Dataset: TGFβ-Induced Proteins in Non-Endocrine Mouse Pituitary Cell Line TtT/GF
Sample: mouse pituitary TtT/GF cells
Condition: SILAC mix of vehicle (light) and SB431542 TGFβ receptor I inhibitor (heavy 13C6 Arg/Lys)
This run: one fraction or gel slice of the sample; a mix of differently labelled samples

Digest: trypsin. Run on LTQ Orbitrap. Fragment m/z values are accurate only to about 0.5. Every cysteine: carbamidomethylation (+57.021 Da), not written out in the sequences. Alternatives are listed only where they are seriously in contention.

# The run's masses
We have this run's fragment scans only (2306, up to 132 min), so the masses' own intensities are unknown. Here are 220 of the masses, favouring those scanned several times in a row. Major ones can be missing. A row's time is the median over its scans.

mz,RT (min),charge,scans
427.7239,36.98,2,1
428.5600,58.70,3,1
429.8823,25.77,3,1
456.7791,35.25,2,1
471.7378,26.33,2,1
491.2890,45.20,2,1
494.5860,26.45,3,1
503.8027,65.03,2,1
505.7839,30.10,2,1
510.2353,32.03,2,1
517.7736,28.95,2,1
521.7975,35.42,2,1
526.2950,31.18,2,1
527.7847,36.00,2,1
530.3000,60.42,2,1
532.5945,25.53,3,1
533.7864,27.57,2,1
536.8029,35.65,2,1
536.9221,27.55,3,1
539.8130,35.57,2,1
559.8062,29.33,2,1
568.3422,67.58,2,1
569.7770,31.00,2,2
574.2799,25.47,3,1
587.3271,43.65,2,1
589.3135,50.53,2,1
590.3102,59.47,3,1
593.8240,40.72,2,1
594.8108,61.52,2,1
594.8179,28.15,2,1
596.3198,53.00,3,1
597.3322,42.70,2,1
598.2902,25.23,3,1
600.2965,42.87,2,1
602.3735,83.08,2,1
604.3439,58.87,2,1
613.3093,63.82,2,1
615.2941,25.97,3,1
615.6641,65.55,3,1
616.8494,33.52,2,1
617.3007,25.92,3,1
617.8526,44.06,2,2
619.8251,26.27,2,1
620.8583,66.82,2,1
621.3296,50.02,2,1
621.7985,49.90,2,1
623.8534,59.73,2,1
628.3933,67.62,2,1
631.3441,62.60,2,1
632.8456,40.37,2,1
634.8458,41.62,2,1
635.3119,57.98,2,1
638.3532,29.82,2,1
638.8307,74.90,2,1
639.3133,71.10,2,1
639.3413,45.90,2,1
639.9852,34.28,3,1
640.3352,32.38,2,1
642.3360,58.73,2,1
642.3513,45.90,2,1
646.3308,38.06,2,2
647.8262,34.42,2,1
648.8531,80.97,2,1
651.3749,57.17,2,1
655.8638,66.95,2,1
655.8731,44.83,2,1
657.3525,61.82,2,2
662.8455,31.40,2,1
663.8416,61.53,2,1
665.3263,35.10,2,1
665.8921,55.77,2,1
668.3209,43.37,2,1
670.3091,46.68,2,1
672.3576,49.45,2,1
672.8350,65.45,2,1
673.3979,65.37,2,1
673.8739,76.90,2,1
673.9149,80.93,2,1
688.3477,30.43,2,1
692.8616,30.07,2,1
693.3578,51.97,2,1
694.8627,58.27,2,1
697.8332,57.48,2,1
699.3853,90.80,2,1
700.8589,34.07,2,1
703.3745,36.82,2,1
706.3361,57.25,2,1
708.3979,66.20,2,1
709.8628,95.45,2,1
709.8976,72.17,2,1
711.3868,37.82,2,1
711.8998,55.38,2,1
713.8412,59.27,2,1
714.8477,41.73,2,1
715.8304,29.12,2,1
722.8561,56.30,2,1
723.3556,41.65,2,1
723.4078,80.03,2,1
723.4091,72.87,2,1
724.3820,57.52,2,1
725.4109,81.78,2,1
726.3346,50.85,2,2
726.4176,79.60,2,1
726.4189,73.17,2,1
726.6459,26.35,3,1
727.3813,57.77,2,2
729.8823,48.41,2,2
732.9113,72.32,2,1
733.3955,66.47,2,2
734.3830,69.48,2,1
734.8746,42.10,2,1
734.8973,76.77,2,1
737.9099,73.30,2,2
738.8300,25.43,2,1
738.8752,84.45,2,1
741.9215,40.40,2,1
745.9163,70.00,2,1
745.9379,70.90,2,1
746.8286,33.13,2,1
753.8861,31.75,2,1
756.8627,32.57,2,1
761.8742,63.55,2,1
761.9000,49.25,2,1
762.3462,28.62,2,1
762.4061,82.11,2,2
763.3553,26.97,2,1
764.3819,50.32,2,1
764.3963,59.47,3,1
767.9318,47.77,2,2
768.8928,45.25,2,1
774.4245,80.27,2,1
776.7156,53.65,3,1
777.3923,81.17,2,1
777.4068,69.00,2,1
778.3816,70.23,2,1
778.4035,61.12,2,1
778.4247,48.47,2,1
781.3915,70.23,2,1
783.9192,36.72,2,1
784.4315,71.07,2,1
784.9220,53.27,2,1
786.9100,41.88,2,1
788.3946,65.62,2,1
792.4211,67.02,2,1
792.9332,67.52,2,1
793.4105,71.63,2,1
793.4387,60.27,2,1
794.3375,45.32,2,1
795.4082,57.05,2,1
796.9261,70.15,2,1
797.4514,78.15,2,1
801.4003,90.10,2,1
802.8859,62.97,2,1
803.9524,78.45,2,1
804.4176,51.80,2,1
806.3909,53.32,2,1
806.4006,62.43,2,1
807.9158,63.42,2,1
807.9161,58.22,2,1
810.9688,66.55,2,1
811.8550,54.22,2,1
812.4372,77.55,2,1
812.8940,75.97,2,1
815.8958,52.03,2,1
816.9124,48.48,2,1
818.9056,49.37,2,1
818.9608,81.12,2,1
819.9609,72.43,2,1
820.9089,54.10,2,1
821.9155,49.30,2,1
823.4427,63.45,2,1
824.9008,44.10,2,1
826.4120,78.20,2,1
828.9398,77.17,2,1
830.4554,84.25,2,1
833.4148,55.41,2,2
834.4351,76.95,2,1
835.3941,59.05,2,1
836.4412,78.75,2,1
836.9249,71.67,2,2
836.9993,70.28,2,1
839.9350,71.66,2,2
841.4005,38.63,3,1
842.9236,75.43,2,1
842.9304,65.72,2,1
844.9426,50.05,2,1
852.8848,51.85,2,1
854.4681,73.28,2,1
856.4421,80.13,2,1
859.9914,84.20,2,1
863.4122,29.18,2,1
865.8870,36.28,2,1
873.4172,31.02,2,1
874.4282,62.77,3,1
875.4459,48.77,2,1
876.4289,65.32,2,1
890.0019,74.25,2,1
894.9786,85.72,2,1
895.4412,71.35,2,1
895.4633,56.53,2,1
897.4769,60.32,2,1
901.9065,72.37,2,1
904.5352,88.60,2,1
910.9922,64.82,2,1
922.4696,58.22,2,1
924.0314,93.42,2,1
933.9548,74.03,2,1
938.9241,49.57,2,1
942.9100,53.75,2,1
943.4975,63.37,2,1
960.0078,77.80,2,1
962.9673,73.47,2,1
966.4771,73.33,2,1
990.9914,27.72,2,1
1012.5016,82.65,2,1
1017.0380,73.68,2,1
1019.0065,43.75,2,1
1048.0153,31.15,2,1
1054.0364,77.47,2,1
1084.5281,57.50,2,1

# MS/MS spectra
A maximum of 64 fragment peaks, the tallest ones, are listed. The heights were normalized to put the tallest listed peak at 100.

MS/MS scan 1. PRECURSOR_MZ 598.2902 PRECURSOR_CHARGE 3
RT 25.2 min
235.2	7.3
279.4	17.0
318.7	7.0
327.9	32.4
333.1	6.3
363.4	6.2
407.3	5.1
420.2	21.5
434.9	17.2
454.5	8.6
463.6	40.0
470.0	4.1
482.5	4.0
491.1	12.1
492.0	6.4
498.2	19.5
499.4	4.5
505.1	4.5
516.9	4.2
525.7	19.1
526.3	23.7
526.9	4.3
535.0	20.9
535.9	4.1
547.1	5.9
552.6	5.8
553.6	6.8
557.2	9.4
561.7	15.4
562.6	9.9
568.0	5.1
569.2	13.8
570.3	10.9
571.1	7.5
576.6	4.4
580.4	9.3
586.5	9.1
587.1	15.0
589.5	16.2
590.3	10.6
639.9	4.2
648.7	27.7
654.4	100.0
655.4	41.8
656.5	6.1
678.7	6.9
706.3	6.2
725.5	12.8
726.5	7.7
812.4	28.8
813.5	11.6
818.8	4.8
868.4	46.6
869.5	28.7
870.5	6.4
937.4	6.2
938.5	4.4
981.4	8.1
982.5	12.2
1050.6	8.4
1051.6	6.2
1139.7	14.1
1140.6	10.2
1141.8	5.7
Peak labels: y3 +SAR = 333.1, y4 +S = 420.2, y5 +H = 557.2, y5^2+ = 279.4, y6 +P = 654.4, y6^2+ = 327.9, y7 +A = 725.5, y7^2+ = 363.4, y8 +S = 812.4, y9^2+ +L = 463.6, y13^2+ = 648.7, b4 = 498.2, b5 +A = 569.2, b8 +PSD = 868.4, b8^2+ = 434.9, b9 +L = 981.4, b9^2+ = 491.1, b10^2+ +S = 535.0, b11 +A = 1139.7, b4 M+1 = 499.4, y6 M+1 = 655.4, y7 M+1 = 726.5, y8 M+1 = 813.5, b8 M+1 = 869.5, b11 M+1 = 1140.6
Proposed peptide: RPEDAPSDLSAPHSSAR
Confidence: high
Protein: Serine/threonine-protein phosphatase 4 regulatory subunit 1 (Ppp4r1, Q8K2V1)

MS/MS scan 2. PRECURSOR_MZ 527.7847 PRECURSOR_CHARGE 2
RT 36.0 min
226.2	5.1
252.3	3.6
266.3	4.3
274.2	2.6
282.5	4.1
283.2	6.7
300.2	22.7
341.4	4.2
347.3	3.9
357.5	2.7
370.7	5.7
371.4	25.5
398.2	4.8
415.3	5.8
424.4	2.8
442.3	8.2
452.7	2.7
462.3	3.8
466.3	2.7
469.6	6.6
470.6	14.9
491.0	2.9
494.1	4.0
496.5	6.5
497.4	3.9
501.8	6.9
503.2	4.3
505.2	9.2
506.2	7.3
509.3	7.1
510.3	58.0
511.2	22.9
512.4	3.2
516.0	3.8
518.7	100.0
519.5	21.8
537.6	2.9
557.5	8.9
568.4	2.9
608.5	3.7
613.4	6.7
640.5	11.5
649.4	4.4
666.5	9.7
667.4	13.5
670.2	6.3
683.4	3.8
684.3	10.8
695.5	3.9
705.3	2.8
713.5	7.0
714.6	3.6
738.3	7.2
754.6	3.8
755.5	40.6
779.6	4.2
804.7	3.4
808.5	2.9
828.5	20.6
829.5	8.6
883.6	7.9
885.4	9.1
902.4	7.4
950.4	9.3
Peak labels: y3 +AFK(+6) = 371.4, y6 +LGV = 640.5, y7 +D = 755.5, y8 +Q = 883.6, y8^2+ = 442.3, b4 = 415.3, b7 +LGV = 684.3, b9 +AF = 902.4, b4-NH3 = 398.2, b6-NH3 = 568.4, b7-H2O = 666.5, b7-NH3 = 667.4, b9-NH3 = 885.4, b3 or y2 = 300.2, y4 or y9^2+ = 470.6, b5-H2O or y5-NH3 = 510.3, parent-H2O^2+ = 518.7
Proposed peptide: NGQDLGVAFK(+6)
Confidence: high
Protein: Heterogeneous nuclear ribonucleoprotein U (Hnrnpu, Q8VEK3)

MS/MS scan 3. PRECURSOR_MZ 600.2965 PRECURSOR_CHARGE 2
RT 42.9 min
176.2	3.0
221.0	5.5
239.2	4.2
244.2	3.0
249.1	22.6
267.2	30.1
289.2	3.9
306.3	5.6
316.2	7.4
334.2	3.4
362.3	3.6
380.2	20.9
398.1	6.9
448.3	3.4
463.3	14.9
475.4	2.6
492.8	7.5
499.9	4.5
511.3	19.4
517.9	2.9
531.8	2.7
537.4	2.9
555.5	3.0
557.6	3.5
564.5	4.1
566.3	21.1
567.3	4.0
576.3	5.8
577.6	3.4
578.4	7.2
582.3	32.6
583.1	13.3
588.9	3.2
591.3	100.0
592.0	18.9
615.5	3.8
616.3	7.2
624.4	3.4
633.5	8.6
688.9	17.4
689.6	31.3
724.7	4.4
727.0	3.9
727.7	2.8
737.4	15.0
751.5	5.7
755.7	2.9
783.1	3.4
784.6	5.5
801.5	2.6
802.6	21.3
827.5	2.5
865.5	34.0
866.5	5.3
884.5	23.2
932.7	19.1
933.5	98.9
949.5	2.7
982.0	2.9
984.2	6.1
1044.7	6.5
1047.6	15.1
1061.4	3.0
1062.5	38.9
Peak labels: y2 +YK(+6) = 316.2, y3 +F = 463.3, y5 +PE = 689.6, y6 +L = 802.6, y7 +M = 933.5, y8 +E = 1062.5, y8^2+ = 531.8, b2 +HE = 267.2, b4 +ML = 511.3, b6 +PE = 737.4, b7 +F = 884.5, b8 +Y = 1047.6, b2-H2O = 249.1, b3-H2O = 380.2, a2 = 239.2, parent-H2O^2+ = 591.3
Proposed peptide: HEMLPEFYK(+6)
Confidence: high
Protein: Cullin-associated NEDD8-dissociated protein 1 (Cand1, Q6ZQ38)

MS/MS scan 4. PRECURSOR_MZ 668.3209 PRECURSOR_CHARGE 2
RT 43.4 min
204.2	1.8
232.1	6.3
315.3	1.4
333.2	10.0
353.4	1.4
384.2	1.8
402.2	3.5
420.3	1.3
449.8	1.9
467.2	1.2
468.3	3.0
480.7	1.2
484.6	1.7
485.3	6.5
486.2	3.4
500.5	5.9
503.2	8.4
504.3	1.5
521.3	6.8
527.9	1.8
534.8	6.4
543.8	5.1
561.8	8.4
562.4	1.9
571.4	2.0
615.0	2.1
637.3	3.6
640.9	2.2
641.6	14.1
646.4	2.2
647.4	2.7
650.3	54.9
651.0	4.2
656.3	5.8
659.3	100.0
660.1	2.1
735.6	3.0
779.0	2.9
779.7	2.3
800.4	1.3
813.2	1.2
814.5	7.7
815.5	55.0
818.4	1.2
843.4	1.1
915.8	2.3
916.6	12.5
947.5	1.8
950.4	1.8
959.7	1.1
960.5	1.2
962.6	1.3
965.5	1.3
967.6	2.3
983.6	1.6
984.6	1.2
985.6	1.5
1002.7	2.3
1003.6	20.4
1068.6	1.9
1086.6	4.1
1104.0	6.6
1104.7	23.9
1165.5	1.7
Peak labels: y4 = 500.5, y5 +F = 647.4, y7 +PA = 815.5, y8 +T = 916.6, y9 +S = 1003.6, y10 +T = 1104.7, b2 +CA = 232.1, b3 +T = 333.2, b5 +ST = 521.3, b9 = 983.6, y10-H2O = 1086.6, b4-H2O = 402.2, b5-H2O = 503.2, parent-H2O^2+ = 659.3, b5-H2O M+1 = 504.3, b9 M+1 = 984.6
Proposed peptide: CATSTPAFFAEK(+6)
Confidence: high
Protein: Annexin A1 (Anxa1, P10107)

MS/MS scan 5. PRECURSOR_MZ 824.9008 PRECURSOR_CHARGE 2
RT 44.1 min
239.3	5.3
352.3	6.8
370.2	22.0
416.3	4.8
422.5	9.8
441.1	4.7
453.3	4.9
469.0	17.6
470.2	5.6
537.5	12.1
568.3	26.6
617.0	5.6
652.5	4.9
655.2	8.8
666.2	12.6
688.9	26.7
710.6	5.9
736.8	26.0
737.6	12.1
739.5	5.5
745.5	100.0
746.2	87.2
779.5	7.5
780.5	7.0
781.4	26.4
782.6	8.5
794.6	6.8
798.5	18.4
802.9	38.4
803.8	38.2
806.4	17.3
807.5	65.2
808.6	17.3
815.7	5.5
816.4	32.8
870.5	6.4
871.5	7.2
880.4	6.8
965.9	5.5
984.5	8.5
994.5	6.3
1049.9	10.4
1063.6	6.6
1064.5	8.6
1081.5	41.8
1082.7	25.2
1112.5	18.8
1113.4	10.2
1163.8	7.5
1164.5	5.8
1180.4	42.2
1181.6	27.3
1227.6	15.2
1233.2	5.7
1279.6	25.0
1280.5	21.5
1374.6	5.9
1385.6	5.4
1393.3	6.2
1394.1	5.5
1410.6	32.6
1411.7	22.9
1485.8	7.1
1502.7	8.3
Peak labels: y5 = 666.2, y6 +L = 779.5, y7 +T = 880.4, y8 +N = 994.5, y9 +S = 1081.5, y10 +V = 1180.4, y11 +V = 1279.6, y12 +M = 1410.6, b2 +TH = 239.3, b3 +M = 370.2, b4 +V = 469.0, b5 +V = 568.3, b6 +S = 655.2, b8 +NT = 870.5, b10 +LE = 1112.5, b11 +D = 1227.6, b12 +F = 1374.6, b13 +Q = 1502.7, y9-H2O = 1063.6, y9-NH3 = 1064.5, b13-NH3 = 1485.8, a4 = 441.1, parent-H2O^2+ = 815.7, b4 M+1 = 470.2, y9 M+1 = 1082.7, b10 M+1 = 1113.4, y11 M+1 = 1280.5, y12 M+1 = 1411.7
Proposed peptide: THMVVSNTLEDFQK
Confidence: high
Protein: Bifunctional glutamate/proline--tRNA ligase (Eprs1, Q8CGC7)

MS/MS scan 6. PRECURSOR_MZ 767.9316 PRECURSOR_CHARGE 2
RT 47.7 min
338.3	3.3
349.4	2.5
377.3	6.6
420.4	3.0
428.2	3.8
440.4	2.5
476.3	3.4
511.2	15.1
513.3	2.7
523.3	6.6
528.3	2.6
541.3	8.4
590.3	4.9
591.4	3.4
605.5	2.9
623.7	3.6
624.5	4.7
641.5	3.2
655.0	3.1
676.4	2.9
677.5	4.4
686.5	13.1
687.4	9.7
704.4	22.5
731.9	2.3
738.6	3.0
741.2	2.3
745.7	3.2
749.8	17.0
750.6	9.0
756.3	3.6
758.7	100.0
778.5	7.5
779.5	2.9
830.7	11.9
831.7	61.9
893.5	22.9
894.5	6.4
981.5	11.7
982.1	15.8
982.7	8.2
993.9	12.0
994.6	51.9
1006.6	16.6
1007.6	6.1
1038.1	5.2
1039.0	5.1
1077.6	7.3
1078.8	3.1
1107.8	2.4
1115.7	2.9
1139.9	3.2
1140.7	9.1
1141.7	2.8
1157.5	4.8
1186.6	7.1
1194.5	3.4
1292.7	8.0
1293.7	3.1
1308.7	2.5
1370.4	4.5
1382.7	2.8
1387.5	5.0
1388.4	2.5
Peak labels: y3 +PVK(+6) = 349.4, y4 +A = 420.4, y6 +GQ = 605.5, y8 +PE = 831.7, y9 +Y = 994.6, y11 +SL = 1194.5, y12 +N = 1308.7, y12^2+ = 655.0, b4 = 428.2, b5 +L = 541.3, b6 +Y = 704.4, b11 = 1186.6, b13 +PV = 1382.7, b5-H2O = 523.3, b6-H2O = 686.5, a5 = 513.3, a6 = 676.4, parent-H2O^2+ = 758.7
Proposed peptide: LINSLYPEGQAPVK(+6)
Confidence: high
Protein: Transgelin-2 (Tagln2, Q9WVA4)

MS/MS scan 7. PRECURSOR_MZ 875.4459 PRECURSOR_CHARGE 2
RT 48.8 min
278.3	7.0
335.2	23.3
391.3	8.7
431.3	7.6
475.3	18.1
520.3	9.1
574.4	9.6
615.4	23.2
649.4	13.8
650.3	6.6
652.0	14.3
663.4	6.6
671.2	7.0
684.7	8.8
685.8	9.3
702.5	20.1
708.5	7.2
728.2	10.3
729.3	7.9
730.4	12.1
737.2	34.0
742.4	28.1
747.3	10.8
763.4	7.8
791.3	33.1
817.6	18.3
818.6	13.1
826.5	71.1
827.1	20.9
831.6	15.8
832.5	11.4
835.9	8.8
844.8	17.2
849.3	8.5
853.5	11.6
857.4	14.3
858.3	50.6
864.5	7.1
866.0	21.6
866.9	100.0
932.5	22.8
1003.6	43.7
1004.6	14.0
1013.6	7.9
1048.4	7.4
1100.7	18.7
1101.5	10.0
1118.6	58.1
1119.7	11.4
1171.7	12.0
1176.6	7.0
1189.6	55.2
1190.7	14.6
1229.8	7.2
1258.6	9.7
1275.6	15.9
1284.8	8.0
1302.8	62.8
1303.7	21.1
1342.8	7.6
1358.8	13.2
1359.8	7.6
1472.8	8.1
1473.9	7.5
Peak labels: y4 = 475.3, y5 +V = 574.4, y6 +Q = 702.5, y7 +E = 831.6, y8 +T = 932.5, y9 +A = 1003.6, y10 +D = 1118.6, y11 +A = 1189.6, y12 +L = 1302.8, y12^2+ = 652.0, y13^2+ +I = 708.5, y14 +G = 1472.8, y14^2+ = 737.2, b2 +NY = 278.3, b3 +G = 335.2, b7 = 747.3, b10 +ATE = 1048.4, b11 +Q = 1176.6, b12 +V = 1275.6, y10-H2O = 1100.7, y11-H2O = 1171.7, y12-H2O = 1284.8, b4-NH3 = 431.3, b6-NH3 = 615.4, b7-NH3 = 730.4, b12-NH3 = 1258.6, parent-H2O^2+ = 866.9, y9 M+1 = 1004.6, y10 M+1 = 1119.7, y11 M+1 = 1190.7, y12 M+1 = 1303.7, y14 M+1 = 1473.9
Proposed peptide: NYGILADATEQVGQHK(+6)
Confidence: high
Protein: Apoptosis inhibitor 5 (Api5, O35841)

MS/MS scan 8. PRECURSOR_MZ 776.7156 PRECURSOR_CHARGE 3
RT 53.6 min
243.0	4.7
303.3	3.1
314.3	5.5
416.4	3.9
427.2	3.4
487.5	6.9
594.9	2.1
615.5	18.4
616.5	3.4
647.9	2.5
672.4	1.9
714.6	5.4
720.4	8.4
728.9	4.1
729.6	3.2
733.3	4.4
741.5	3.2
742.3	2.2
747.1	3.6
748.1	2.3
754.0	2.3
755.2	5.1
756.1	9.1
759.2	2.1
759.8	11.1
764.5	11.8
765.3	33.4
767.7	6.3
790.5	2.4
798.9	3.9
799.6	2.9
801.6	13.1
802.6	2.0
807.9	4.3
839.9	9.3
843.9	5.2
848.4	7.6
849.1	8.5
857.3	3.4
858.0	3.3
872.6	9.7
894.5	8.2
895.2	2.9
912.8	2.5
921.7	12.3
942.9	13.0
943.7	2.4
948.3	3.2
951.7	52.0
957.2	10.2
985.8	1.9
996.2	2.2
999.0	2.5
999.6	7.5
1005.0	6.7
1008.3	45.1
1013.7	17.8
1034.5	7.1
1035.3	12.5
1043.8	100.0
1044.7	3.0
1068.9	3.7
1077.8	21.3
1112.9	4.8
Peak labels: y2 +QR = 303.3, y3 +L = 416.4, y4 +A = 487.5, y5 +Q = 615.5, y6 +V = 714.6, y7 +S = 801.6, y8 +A = 872.6, y9 +L = 985.8, y12^2+ +GHD = 647.9, y16^2+ = 894.5, y17^2+ +N = 951.7, y18^2+ +L = 1008.3, y19^2+ +A = 1043.8, b3 +NQA = 314.3, b9 = 1034.5, b14^2+ = 764.5, b17^2+ +SVQ = 921.7, b18^2+ +A = 957.2, b19^2+ +L = 1013.7, b20^2+ +Q = 1077.8, y5 M+1 = 616.5, y7 M+1 = 802.6
Proposed peptide: NQALNTDNYGHDLASVQALQR
Confidence: high
Protein: Spectrin alpha chain, non-erythrocytic 1 (Sptan1, P16546)

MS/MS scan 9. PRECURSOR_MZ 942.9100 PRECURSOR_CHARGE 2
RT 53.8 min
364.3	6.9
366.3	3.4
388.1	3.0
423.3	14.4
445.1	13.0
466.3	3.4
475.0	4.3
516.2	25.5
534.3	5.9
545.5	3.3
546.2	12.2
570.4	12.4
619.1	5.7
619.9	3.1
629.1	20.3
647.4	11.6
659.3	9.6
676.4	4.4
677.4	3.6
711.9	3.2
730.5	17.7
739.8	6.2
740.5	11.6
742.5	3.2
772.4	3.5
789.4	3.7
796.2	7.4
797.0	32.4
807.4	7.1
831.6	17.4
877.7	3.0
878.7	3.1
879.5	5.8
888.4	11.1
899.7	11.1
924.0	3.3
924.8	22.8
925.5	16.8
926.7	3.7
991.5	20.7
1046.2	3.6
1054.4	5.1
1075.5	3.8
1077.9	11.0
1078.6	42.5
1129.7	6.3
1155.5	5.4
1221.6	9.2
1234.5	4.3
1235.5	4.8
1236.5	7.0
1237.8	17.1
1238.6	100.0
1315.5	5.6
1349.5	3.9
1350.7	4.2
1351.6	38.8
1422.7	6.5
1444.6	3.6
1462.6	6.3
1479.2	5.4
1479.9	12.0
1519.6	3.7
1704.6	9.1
Peak labels: y3 +GQR(+6) = 366.3, y4 +G = 423.3, y5 +F = 570.4, y6 +C = 730.5, y7 +T = 831.6, y8 +C = 991.5, y9 +S = 1078.6, y10 +C = 1238.6, y11 +I = 1351.6, y11^2+ = 676.4, y12 +A = 1422.7, y12^2+ = 711.9, y13 +G = 1479.9, y13^2+ = 740.5, y14^2+ +L = 797.0, y15^2+ +Y = 878.7, b5 = 534.3, b6 +I = 647.4, b7 +C = 807.4, b10 +SCT = 1155.5, b11 +C = 1315.5, b13 +FG = 1519.6, y10-NH3 = 1221.6, b7-H2O = 789.4, b12-H2O = 1444.6
Proposed peptide: EYLGAICSCTCFGGQR(+6)
Confidence: high
Protein: Fibronectin (Fn1, P11276)

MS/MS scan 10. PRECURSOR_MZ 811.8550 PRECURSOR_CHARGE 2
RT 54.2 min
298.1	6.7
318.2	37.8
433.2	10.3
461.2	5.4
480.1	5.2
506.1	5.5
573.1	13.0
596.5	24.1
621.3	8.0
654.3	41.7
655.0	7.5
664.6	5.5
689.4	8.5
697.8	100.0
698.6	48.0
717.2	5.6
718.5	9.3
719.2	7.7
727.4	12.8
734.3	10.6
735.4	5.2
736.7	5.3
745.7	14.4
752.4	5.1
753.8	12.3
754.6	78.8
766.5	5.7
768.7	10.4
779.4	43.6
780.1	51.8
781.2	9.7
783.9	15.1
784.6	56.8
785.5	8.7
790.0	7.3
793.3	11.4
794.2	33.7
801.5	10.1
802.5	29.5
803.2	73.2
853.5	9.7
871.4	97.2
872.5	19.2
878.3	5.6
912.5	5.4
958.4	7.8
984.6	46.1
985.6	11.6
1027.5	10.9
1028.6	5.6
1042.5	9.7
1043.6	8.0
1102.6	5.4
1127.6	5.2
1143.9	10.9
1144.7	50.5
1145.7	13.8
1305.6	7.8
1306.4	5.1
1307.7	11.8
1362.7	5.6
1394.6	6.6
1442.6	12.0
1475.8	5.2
Peak labels: y2 +HR(+6) = 318.2, y3 +D = 433.2, y4 +Y = 596.5, y5 +M = 727.4, y6 +G = 784.6, y7 +S = 871.4, y8 +L = 984.6, y9 +C = 1144.7, y9^2+ = 573.1, y10 +Y = 1307.7, y10^2+ = 654.3, y11 +S = 1394.6, y11^2+ = 697.8, y12^2+ +L = 754.6, b6 = 752.4, b9 +SGM = 1027.5, b11 +YD = 1305.6, b12 +H = 1442.6, y6-H2O = 766.5, y7-H2O = 853.5, y9-NH3 = 1127.6, y12-H2O^2+ = 745.7, b3-H2O = 298.1, b4-H2O = 461.2, b5-H2O = 621.3, b6-H2O = 734.3, b8-H2O = 878.3, parent-H2O^2+ = 803.2, b6-H2O M+1 = 735.4, y6 M+1 = 785.5, y7 M+1 = 872.5, y8 M+1 = 985.6, b9 M+1 = 1028.6, y9 M+1 = 1145.7
Proposed peptide: DLSYCLSGMYDHR(+6)
Confidence: high
Protein: Heterogeneous nuclear ribonucleoprotein F (Hnrnpf, Q9Z2X1)

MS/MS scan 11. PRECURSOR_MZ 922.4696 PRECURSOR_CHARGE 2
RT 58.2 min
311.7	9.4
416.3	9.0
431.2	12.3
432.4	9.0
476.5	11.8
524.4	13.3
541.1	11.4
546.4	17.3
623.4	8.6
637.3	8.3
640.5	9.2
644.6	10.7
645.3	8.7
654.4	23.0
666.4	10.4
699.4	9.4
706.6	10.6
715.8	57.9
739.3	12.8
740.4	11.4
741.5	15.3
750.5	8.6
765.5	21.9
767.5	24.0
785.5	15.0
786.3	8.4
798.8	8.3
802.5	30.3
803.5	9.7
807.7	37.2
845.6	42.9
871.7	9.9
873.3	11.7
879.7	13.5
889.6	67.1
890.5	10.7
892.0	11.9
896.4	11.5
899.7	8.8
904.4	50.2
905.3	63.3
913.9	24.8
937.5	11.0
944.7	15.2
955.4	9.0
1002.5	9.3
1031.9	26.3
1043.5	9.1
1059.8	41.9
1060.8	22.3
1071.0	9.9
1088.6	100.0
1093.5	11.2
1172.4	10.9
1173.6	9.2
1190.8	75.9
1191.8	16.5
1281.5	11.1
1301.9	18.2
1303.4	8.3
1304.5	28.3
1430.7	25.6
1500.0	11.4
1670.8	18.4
Peak labels: y3 +QLR = 416.3, y6 +QNG = 715.8, y7 +S = 802.5, y8 +S = 889.6, y9 +L = 1002.5, y10 +G = 1059.8, y11 +M = 1190.8, y14 +PVI = 1500.0, y14^2+ = 750.5, y15^2+ +N = 807.7, b6 = 654.4, b7 +M = 785.5, b5-NH3 = 524.4, b6-NH3 = 637.3, b7-H2O = 767.5, b9-H2O = 937.5, parent-H2O^2+ = 913.9, b7 M+1 = 786.3, y7 M+1 = 803.5, y8 M+1 = 890.5, y10 M+1 = 1060.8, y11 M+1 = 1191.8
Proposed peptide: TENPVIMGLSSQNGQLR
Confidence: high
Protein: Probable ATP-dependent RNA helicase DDX6 (Ddx6, P54823)

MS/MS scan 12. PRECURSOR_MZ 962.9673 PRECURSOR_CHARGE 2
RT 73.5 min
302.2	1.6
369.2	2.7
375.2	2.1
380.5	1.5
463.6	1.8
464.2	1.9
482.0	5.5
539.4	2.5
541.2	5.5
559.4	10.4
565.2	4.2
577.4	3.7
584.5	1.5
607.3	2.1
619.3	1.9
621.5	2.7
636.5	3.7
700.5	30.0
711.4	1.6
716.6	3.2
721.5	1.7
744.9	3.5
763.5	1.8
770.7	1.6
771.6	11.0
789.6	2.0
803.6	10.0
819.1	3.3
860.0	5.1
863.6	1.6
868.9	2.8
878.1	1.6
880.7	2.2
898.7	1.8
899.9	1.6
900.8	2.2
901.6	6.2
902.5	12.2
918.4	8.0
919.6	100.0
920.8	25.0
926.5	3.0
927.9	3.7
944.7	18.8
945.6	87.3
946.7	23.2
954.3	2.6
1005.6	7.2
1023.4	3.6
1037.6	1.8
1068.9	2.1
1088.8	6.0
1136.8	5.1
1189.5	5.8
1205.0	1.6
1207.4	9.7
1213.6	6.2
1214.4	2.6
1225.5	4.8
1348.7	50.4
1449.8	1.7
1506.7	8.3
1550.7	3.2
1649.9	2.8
Peak labels: y3 +VTR = 375.2, y6 +PEV = 700.5, y7 +A = 771.6, y8 +M = 902.5, y11 +PYW = 1348.7, y13 +GT = 1506.7, y14^2+ +V = 803.6, y15^2+ +M = 868.9, y16^2+ +T = 919.6, b6 = 577.4, b9 +PYW = 1023.4, b11 +MA = 1225.5, b14 +PEV = 1550.7, b15 +V = 1649.9, y13-H2O^2+ = 744.9, y15-H2O^2+ = 860.0, b6-H2O = 559.4, b9-H2O = 1005.6, b11-H2O = 1207.4
Proposed peptide: STMVGTPYWMAPEVVTR
Confidence: high
Protein: Serine/threonine-protein kinase PAK 2 (Pak2, Q8CIN4) (or a close relative)

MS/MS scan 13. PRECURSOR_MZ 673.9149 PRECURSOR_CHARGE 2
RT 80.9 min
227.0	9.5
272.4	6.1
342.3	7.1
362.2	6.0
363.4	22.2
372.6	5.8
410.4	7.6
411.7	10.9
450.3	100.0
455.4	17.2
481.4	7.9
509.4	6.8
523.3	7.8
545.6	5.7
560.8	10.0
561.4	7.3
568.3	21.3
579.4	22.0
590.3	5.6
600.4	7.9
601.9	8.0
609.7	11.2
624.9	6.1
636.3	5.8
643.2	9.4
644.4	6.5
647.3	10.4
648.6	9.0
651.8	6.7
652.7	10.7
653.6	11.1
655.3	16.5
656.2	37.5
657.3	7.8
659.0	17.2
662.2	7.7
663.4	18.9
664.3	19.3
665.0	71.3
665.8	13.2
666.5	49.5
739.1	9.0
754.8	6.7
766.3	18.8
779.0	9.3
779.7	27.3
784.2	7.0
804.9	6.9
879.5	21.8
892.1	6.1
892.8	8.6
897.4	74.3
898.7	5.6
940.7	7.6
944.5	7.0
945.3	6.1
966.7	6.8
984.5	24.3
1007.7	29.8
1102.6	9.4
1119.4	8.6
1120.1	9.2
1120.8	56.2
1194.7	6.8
Peak labels: y3 +PIK(+6) = 363.4, y4 +S = 450.3, y5 +E = 579.4, y6 +S = 666.5, y7 +I = 779.7, y8 +L = 892.8, y9 +D = 1007.7, y10 +L = 1120.8, b2 +II = 227.0, b4 +LD = 455.4, b5 +L = 568.3, b8 +ISE = 897.4, b9 +S = 984.5, b11 +PI = 1194.7, y5-H2O = 561.4, y10-H2O = 1102.6, b8-H2O = 879.5, b9-H2O = 966.7, parent-H2O^2+ = 665.0
Proposed peptide: IILDLISESPIK(+6)
Confidence: high
Protein: Heterogeneous nuclear ribonucleoprotein K (Hnrnpk, P61979)

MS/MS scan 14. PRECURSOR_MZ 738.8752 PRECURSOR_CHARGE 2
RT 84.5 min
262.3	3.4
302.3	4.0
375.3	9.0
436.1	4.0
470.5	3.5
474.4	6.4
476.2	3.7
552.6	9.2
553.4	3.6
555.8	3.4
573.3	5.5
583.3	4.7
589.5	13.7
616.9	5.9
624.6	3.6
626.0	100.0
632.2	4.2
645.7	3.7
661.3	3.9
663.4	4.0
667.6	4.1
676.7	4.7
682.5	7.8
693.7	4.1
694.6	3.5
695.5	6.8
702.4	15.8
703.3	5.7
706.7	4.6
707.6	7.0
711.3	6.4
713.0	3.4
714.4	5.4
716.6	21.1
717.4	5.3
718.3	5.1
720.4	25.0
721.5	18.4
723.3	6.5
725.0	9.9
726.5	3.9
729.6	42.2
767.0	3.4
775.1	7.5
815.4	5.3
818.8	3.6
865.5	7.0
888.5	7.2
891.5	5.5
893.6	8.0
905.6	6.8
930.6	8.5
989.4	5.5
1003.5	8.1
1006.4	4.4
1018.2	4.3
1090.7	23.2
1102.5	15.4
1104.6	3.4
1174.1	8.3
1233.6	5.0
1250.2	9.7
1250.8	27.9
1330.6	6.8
Peak labels: y2 +DK = 262.3, y3 +L = 375.3, y4 +V = 474.4, y5 +D = 589.5, y6 +L = 702.4, y7 +I = 815.4, y8 +D = 930.6, y9 +C = 1090.7, y10 +C = 1250.8, y10^2+ = 626.0, y11^2+ +I = 682.5, b7 = 888.5, b8 +D = 1003.5, b9 +V = 1102.5, b11 +LD = 1330.6, y10-NH3 = 1233.6, parent-H2O^2+ = 729.6, y6 M+1 = 703.3
Proposed peptide: LICCDILDVLDK
Confidence: high
Protein: 14-3-3 protein epsilon (Ywhae, P62259)

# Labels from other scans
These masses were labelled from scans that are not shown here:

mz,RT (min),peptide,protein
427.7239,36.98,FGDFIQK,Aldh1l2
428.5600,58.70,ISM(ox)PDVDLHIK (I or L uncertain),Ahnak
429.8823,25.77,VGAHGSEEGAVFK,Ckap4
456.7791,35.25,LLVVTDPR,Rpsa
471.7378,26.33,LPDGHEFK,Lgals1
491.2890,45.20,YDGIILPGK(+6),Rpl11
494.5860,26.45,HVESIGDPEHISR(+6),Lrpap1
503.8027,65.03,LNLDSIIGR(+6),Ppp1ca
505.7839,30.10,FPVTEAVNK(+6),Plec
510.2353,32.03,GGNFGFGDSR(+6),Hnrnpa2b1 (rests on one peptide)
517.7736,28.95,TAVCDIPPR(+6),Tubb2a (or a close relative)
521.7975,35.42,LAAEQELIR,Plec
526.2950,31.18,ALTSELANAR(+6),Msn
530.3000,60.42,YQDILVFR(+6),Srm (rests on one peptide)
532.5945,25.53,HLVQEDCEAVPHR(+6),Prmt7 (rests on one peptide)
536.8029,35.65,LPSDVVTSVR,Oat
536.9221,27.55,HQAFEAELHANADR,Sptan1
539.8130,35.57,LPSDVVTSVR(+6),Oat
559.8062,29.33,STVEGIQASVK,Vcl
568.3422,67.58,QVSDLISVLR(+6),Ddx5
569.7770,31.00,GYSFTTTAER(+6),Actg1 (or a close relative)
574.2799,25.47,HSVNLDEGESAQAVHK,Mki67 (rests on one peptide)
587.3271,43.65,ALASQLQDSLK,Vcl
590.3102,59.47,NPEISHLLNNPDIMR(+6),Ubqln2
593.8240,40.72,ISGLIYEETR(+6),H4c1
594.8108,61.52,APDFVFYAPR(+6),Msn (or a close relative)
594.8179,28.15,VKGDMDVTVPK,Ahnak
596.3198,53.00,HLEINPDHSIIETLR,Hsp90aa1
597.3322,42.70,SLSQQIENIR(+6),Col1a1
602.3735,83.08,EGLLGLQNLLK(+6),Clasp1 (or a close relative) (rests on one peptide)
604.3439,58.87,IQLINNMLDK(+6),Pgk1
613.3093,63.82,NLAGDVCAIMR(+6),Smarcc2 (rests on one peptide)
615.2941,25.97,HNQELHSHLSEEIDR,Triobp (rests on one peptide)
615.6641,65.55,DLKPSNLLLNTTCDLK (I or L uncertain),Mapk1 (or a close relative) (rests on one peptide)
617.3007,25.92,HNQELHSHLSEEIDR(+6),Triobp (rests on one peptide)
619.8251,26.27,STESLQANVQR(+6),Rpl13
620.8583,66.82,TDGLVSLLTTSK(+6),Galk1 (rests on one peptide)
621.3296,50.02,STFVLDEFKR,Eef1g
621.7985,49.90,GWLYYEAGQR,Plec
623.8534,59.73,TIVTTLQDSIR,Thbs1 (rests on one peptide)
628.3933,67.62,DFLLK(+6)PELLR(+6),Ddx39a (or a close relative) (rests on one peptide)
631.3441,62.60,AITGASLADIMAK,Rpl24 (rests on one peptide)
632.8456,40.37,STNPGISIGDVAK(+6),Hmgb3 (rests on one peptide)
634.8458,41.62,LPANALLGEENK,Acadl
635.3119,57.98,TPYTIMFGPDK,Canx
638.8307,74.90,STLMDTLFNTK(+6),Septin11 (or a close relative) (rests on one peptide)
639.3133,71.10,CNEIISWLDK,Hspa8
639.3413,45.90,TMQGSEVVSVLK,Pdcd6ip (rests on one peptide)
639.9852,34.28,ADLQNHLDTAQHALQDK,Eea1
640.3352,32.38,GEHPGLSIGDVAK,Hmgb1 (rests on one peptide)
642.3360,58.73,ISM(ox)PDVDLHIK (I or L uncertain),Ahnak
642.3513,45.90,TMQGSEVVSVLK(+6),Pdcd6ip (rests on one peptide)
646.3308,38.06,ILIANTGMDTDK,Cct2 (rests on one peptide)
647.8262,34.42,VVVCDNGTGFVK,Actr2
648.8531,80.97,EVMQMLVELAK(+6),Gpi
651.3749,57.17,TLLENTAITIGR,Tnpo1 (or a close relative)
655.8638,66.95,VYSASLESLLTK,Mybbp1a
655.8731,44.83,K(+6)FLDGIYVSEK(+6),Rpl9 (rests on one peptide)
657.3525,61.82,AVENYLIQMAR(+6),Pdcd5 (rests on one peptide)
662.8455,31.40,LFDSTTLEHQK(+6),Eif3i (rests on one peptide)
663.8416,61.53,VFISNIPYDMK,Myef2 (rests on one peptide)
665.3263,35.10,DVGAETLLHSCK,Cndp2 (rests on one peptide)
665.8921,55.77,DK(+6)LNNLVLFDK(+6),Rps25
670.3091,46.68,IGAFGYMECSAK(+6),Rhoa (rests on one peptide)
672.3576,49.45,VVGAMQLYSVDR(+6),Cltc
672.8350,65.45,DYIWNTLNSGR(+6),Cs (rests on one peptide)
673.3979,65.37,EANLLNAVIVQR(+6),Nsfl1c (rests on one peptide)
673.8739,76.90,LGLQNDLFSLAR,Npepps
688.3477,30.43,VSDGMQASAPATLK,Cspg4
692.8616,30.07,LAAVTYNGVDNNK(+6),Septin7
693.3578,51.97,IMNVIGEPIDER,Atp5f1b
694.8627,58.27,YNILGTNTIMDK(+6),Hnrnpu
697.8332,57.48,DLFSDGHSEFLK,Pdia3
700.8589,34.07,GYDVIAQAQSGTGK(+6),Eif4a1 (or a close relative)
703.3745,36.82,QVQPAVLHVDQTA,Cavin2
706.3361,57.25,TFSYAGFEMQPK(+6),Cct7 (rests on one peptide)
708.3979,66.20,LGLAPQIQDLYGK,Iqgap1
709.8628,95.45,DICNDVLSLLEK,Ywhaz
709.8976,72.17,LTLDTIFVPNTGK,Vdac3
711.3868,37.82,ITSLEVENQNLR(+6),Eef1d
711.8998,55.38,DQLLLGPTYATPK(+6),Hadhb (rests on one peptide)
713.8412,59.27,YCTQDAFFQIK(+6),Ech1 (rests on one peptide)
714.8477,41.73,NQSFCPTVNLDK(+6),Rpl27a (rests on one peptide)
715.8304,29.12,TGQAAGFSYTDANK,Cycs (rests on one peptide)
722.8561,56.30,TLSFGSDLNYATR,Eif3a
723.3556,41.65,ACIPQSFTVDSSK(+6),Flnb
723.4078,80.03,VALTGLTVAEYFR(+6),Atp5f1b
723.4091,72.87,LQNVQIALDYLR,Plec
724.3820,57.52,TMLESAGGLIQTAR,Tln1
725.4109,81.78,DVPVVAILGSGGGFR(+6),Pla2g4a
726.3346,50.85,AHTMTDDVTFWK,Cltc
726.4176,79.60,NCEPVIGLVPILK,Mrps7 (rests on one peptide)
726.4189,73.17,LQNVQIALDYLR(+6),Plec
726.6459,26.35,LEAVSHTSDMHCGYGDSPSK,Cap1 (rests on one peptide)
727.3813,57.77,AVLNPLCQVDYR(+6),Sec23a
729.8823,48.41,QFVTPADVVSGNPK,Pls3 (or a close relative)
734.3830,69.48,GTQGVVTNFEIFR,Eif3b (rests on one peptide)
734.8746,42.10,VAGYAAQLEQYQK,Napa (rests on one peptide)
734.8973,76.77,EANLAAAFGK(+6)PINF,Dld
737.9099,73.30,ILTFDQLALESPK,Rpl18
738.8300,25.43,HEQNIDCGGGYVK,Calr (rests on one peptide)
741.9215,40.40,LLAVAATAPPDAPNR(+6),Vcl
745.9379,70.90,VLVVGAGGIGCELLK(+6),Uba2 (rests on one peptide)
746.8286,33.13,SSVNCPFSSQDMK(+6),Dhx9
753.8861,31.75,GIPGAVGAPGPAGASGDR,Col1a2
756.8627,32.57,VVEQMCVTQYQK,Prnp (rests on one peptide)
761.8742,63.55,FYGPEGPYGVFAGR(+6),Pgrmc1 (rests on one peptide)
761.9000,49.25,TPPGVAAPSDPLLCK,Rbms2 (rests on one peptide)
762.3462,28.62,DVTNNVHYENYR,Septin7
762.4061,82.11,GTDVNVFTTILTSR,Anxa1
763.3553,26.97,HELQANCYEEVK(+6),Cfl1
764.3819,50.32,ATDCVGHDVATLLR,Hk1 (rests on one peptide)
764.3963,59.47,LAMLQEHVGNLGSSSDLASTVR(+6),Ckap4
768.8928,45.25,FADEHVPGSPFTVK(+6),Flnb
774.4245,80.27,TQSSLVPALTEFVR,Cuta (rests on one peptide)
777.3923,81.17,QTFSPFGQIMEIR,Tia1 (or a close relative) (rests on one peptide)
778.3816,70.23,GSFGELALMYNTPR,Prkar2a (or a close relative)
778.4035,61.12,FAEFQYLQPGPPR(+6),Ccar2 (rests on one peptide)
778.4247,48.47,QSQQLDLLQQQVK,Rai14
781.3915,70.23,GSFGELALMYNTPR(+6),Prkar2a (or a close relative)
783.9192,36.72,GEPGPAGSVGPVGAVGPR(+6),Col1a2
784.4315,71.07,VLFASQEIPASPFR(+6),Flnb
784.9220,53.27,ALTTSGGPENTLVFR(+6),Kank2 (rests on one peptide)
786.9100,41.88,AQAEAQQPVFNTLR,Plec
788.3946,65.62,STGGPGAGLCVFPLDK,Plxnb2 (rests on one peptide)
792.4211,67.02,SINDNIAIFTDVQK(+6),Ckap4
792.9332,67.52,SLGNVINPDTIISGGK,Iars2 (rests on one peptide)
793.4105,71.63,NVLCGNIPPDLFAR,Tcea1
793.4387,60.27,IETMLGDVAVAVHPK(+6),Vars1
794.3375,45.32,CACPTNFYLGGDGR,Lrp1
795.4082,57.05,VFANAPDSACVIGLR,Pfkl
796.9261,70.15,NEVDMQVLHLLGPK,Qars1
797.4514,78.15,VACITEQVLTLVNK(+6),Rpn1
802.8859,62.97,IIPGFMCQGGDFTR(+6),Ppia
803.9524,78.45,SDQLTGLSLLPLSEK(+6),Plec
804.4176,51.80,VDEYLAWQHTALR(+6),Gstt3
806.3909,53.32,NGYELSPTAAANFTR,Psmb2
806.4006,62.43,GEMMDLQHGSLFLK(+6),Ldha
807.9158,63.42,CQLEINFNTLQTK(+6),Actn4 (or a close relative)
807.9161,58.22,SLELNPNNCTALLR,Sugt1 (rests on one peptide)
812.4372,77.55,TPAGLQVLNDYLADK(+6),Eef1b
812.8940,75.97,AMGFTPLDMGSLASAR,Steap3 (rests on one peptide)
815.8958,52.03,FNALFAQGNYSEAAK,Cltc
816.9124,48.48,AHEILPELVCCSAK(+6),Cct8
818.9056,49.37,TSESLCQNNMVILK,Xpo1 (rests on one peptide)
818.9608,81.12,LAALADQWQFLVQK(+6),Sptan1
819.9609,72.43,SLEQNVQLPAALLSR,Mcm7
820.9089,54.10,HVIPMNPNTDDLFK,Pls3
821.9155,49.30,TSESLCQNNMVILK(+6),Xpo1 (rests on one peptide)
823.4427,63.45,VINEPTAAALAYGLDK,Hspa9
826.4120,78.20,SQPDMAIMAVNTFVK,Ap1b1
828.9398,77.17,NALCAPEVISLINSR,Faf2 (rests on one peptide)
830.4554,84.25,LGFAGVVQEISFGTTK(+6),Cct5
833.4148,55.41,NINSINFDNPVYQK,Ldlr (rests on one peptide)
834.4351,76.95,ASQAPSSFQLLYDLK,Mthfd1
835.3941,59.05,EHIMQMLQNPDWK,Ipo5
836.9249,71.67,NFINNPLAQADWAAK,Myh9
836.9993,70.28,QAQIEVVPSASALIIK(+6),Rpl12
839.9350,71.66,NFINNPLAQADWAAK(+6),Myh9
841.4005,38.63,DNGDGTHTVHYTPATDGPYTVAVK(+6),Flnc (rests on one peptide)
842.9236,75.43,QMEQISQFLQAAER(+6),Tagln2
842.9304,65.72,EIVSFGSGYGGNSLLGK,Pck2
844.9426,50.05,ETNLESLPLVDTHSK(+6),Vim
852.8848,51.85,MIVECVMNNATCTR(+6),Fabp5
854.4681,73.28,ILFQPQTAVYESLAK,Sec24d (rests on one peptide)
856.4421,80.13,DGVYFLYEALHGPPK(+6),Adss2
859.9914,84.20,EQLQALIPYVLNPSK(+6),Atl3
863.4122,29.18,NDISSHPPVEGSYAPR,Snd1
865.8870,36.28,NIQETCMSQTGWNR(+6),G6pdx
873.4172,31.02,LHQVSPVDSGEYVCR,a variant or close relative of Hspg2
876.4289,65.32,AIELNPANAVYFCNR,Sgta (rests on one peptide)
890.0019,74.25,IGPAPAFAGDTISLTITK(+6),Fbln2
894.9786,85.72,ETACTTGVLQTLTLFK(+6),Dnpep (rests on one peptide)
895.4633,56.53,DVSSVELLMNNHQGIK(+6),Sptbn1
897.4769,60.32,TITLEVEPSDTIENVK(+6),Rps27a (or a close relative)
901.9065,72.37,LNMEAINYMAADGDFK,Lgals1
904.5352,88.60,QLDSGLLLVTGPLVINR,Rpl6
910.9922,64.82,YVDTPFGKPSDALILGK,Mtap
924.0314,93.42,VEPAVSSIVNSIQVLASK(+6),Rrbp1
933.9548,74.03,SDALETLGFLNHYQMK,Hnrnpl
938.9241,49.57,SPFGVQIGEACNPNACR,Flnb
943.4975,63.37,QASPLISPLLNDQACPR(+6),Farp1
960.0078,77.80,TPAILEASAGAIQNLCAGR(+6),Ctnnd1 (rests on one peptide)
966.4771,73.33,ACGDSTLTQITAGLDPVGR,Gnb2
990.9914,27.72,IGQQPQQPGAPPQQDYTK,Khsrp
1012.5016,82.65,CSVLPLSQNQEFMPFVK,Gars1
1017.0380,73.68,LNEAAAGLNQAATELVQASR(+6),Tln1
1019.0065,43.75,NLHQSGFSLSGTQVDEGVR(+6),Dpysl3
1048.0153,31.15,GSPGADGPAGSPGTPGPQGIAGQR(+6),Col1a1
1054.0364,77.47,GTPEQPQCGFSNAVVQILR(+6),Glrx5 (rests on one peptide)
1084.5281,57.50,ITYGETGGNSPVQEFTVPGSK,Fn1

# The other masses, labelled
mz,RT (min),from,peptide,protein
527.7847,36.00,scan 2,NGQDLGVAFK(+6),Hnrnpu
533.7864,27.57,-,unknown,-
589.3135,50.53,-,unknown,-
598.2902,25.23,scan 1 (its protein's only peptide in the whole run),RPEDAPSDLSAPHSSAR,Ppp4r1 (rests on one peptide)
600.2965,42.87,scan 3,HEMLPEFYK(+6),Cand1
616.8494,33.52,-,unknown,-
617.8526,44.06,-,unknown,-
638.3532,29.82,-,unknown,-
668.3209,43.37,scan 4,CATSTPAFFAEK(+6),Anxa1
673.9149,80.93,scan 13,IILDLISESPIK(+6),Hnrnpk
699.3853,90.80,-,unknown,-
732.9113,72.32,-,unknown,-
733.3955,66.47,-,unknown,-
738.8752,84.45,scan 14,LICCDILDVLDK,Ywhae
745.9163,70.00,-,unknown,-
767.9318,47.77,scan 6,LINSLYPEGQAPVK(+6),Tagln2
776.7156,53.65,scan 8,NQALNTDNYGHDLASVQALQR,Sptan1
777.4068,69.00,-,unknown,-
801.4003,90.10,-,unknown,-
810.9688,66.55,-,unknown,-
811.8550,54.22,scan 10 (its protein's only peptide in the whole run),DLSYCLSGMYDHR(+6),Hnrnpf (rests on one peptide)
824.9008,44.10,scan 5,THMVVSNTLEDFQK,Eprs1
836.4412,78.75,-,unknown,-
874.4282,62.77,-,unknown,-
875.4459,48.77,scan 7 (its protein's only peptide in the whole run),NYGILADATEQVGQHK(+6),Api5 (rests on one peptide)
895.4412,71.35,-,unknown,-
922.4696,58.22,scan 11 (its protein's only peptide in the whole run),TENPVIMGLSSQNGQLR,Ddx6 (rests on one peptide)
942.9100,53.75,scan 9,EYLGAICSCTCFGGQR(+6),Fn1
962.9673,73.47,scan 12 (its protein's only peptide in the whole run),STMVGTPYWMAPEVVTR,Pak2 (or a close relative) (rests on one peptide)

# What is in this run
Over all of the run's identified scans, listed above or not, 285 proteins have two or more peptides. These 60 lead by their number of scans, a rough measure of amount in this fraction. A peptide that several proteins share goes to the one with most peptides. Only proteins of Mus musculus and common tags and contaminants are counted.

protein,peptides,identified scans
"Histone H4 (H4c1, P62806)",3,50
"Plectin (Plec, Q9QXS1)",30,46
"Fibronectin (Fn1, P11276)",19,27
"AHNAK nucleoprotein (Ahnak, E9Q616)",16,26
"Filamin-A (Flna, Q8BTM8)",15,25
"Filamin-B (Flnb, Q80X90)",14,22
"Alpha-actinin-4 (Actn4, P57780)",10,20
"Myosin-9 (Myh9, Q8VDD5)",11,18
"Prolow-density lipoprotein receptor-related protein 1 (Lrp1, Q91ZX7)",11,16
"Vimentin (Vim, P20152)",10,16
"Collagen alpha-2(I) chain (Col1a2, Q01149)",11,15
"Talin-1 (Tln1, P26039)",10,15
"Prelamin-A/C (Lmna, P48678)",9,14
"Tubulin beta-2A chain (Tubb2a, Q7TMM9) (or a close relative)",8,14
"ATP synthase F(1) complex catalytic subunit beta, mitochondrial (Atp5f1b, P56480)",8,14
"Actin, cytoplasmic 2 (Actg1, P63260) (or a close relative)",7,14
"Heat shock cognate 71 kDa protein (Hspa8, P63017)",10,13
"Phosphoglycerate kinase 1 (Pgk1, P09411)",8,13
"Spectrin alpha chain, non-erythrocytic 1 (Sptan1, P16546)",7,13
"Collagen alpha-1(I) chain (Col1a1, P11087)",8,12
"Clathrin heavy chain 1 (Cltc, Q68FD5)",8,11
"Endoplasmin (Hsp90b1, P08113)",7,11
"Heat shock protein HSP 90-beta (Hsp90ab1, P11499)",5,11
"Alpha-enolase (Eno1, P17182)",5,11
"Cytoplasmic dynein 1 heavy chain 1 (Dync1h1, Q9JHU4)",8,10
"Stress-70 protein, mitochondrial (Hspa9, P38647)",8,10
"Vinculin (Vcl, Q64727)",7,10
"Annexin A1 (Anxa1, P10107)",6,10
"Elongation factor 2 (Eef2, P58252)",7,9
"Ras GTPase-activating-like protein IQGAP1 (Iqgap1, Q9JKF1)",5,9
"Annexin A6 (Anxa6, P14824)",5,9
"Endoplasmic reticulum chaperone BiP (Hspa5, P20029)",7,8
"Elongation factor 1-delta (Eef1d, P57776)",6,8
"Serpin B6 (Serpinb6, Q60854)",6,8
"Fibrillin-1 (Fbn1, Q61554)",6,8
"Large ribosomal subunit protein uL4 (Rpl4, Q9D8E6)",5,8
"Protein disulfide-isomerase (P4hb, P09103)",5,8
"Cytoskeleton-associated protein 4 (Ckap4, Q8BMK4)",5,8
"Transketolase (Tkt, P40142)",5,8
"Tubulin alpha-1A chain (Tuba1a, P68369) (or a close relative)",5,8
"Pyruvate kinase PKM (Pkm, P52480)",5,8
"Dihydropyrimidinase-related protein 3 (Dpysl3, Q62188)",5,8
"Cytochrome b-c1 complex subunit 2, mitochondrial (Uqcrc2, Q9DB77)",5,8
"Ubiquilin-2 (Ubqln2, Q9QZM0)",4,8
"Serine hydroxymethyltransferase, mitochondrial (Shmt2, Q9CZN7)",4,8
"Basement membrane-specific heparan sulfate proteoglycan core protein (Hspg2, Q05793)",6,7
"Large ribosomal subunit protein eL8 (Rpl7a, P12970)",5,7
"Spectrin beta chain, non-erythrocytic 1 (Sptbn1, Q62261)",5,7
"Moesin (Msn, P26041)",4,7
"Unconventional myosin-Ic (Myo1c, Q9WTI7)",4,7
"Far upstream element-binding protein 2 (Khsrp, Q3U0V1)",4,7
"ATP synthase F(1) complex subunit alpha, mitochondrial (Atp5f1a, Q03265)",5,6
"Integrin beta-1 (Itgb1, P09055)",5,6
"Importin-5 (Ipo5, Q8BKC5)",4,6
"Fibulin-2 (Fbln2, P37889)",4,6
"Probable ATP-dependent RNA helicase DDX5 (Ddx5, Q61656)",4,6
"Glyceraldehyde-3-phosphate dehydrogenase (Gapdh, P16858)",4,6
"26S proteasome non-ATPase regulatory subunit 11 (Psmd11, Q8BG32)",4,6
"Annexin A2 (Anxa2, P07356)",4,6
"Valine--tRNA ligase (Vars1, Q9Z1Q9)",4,6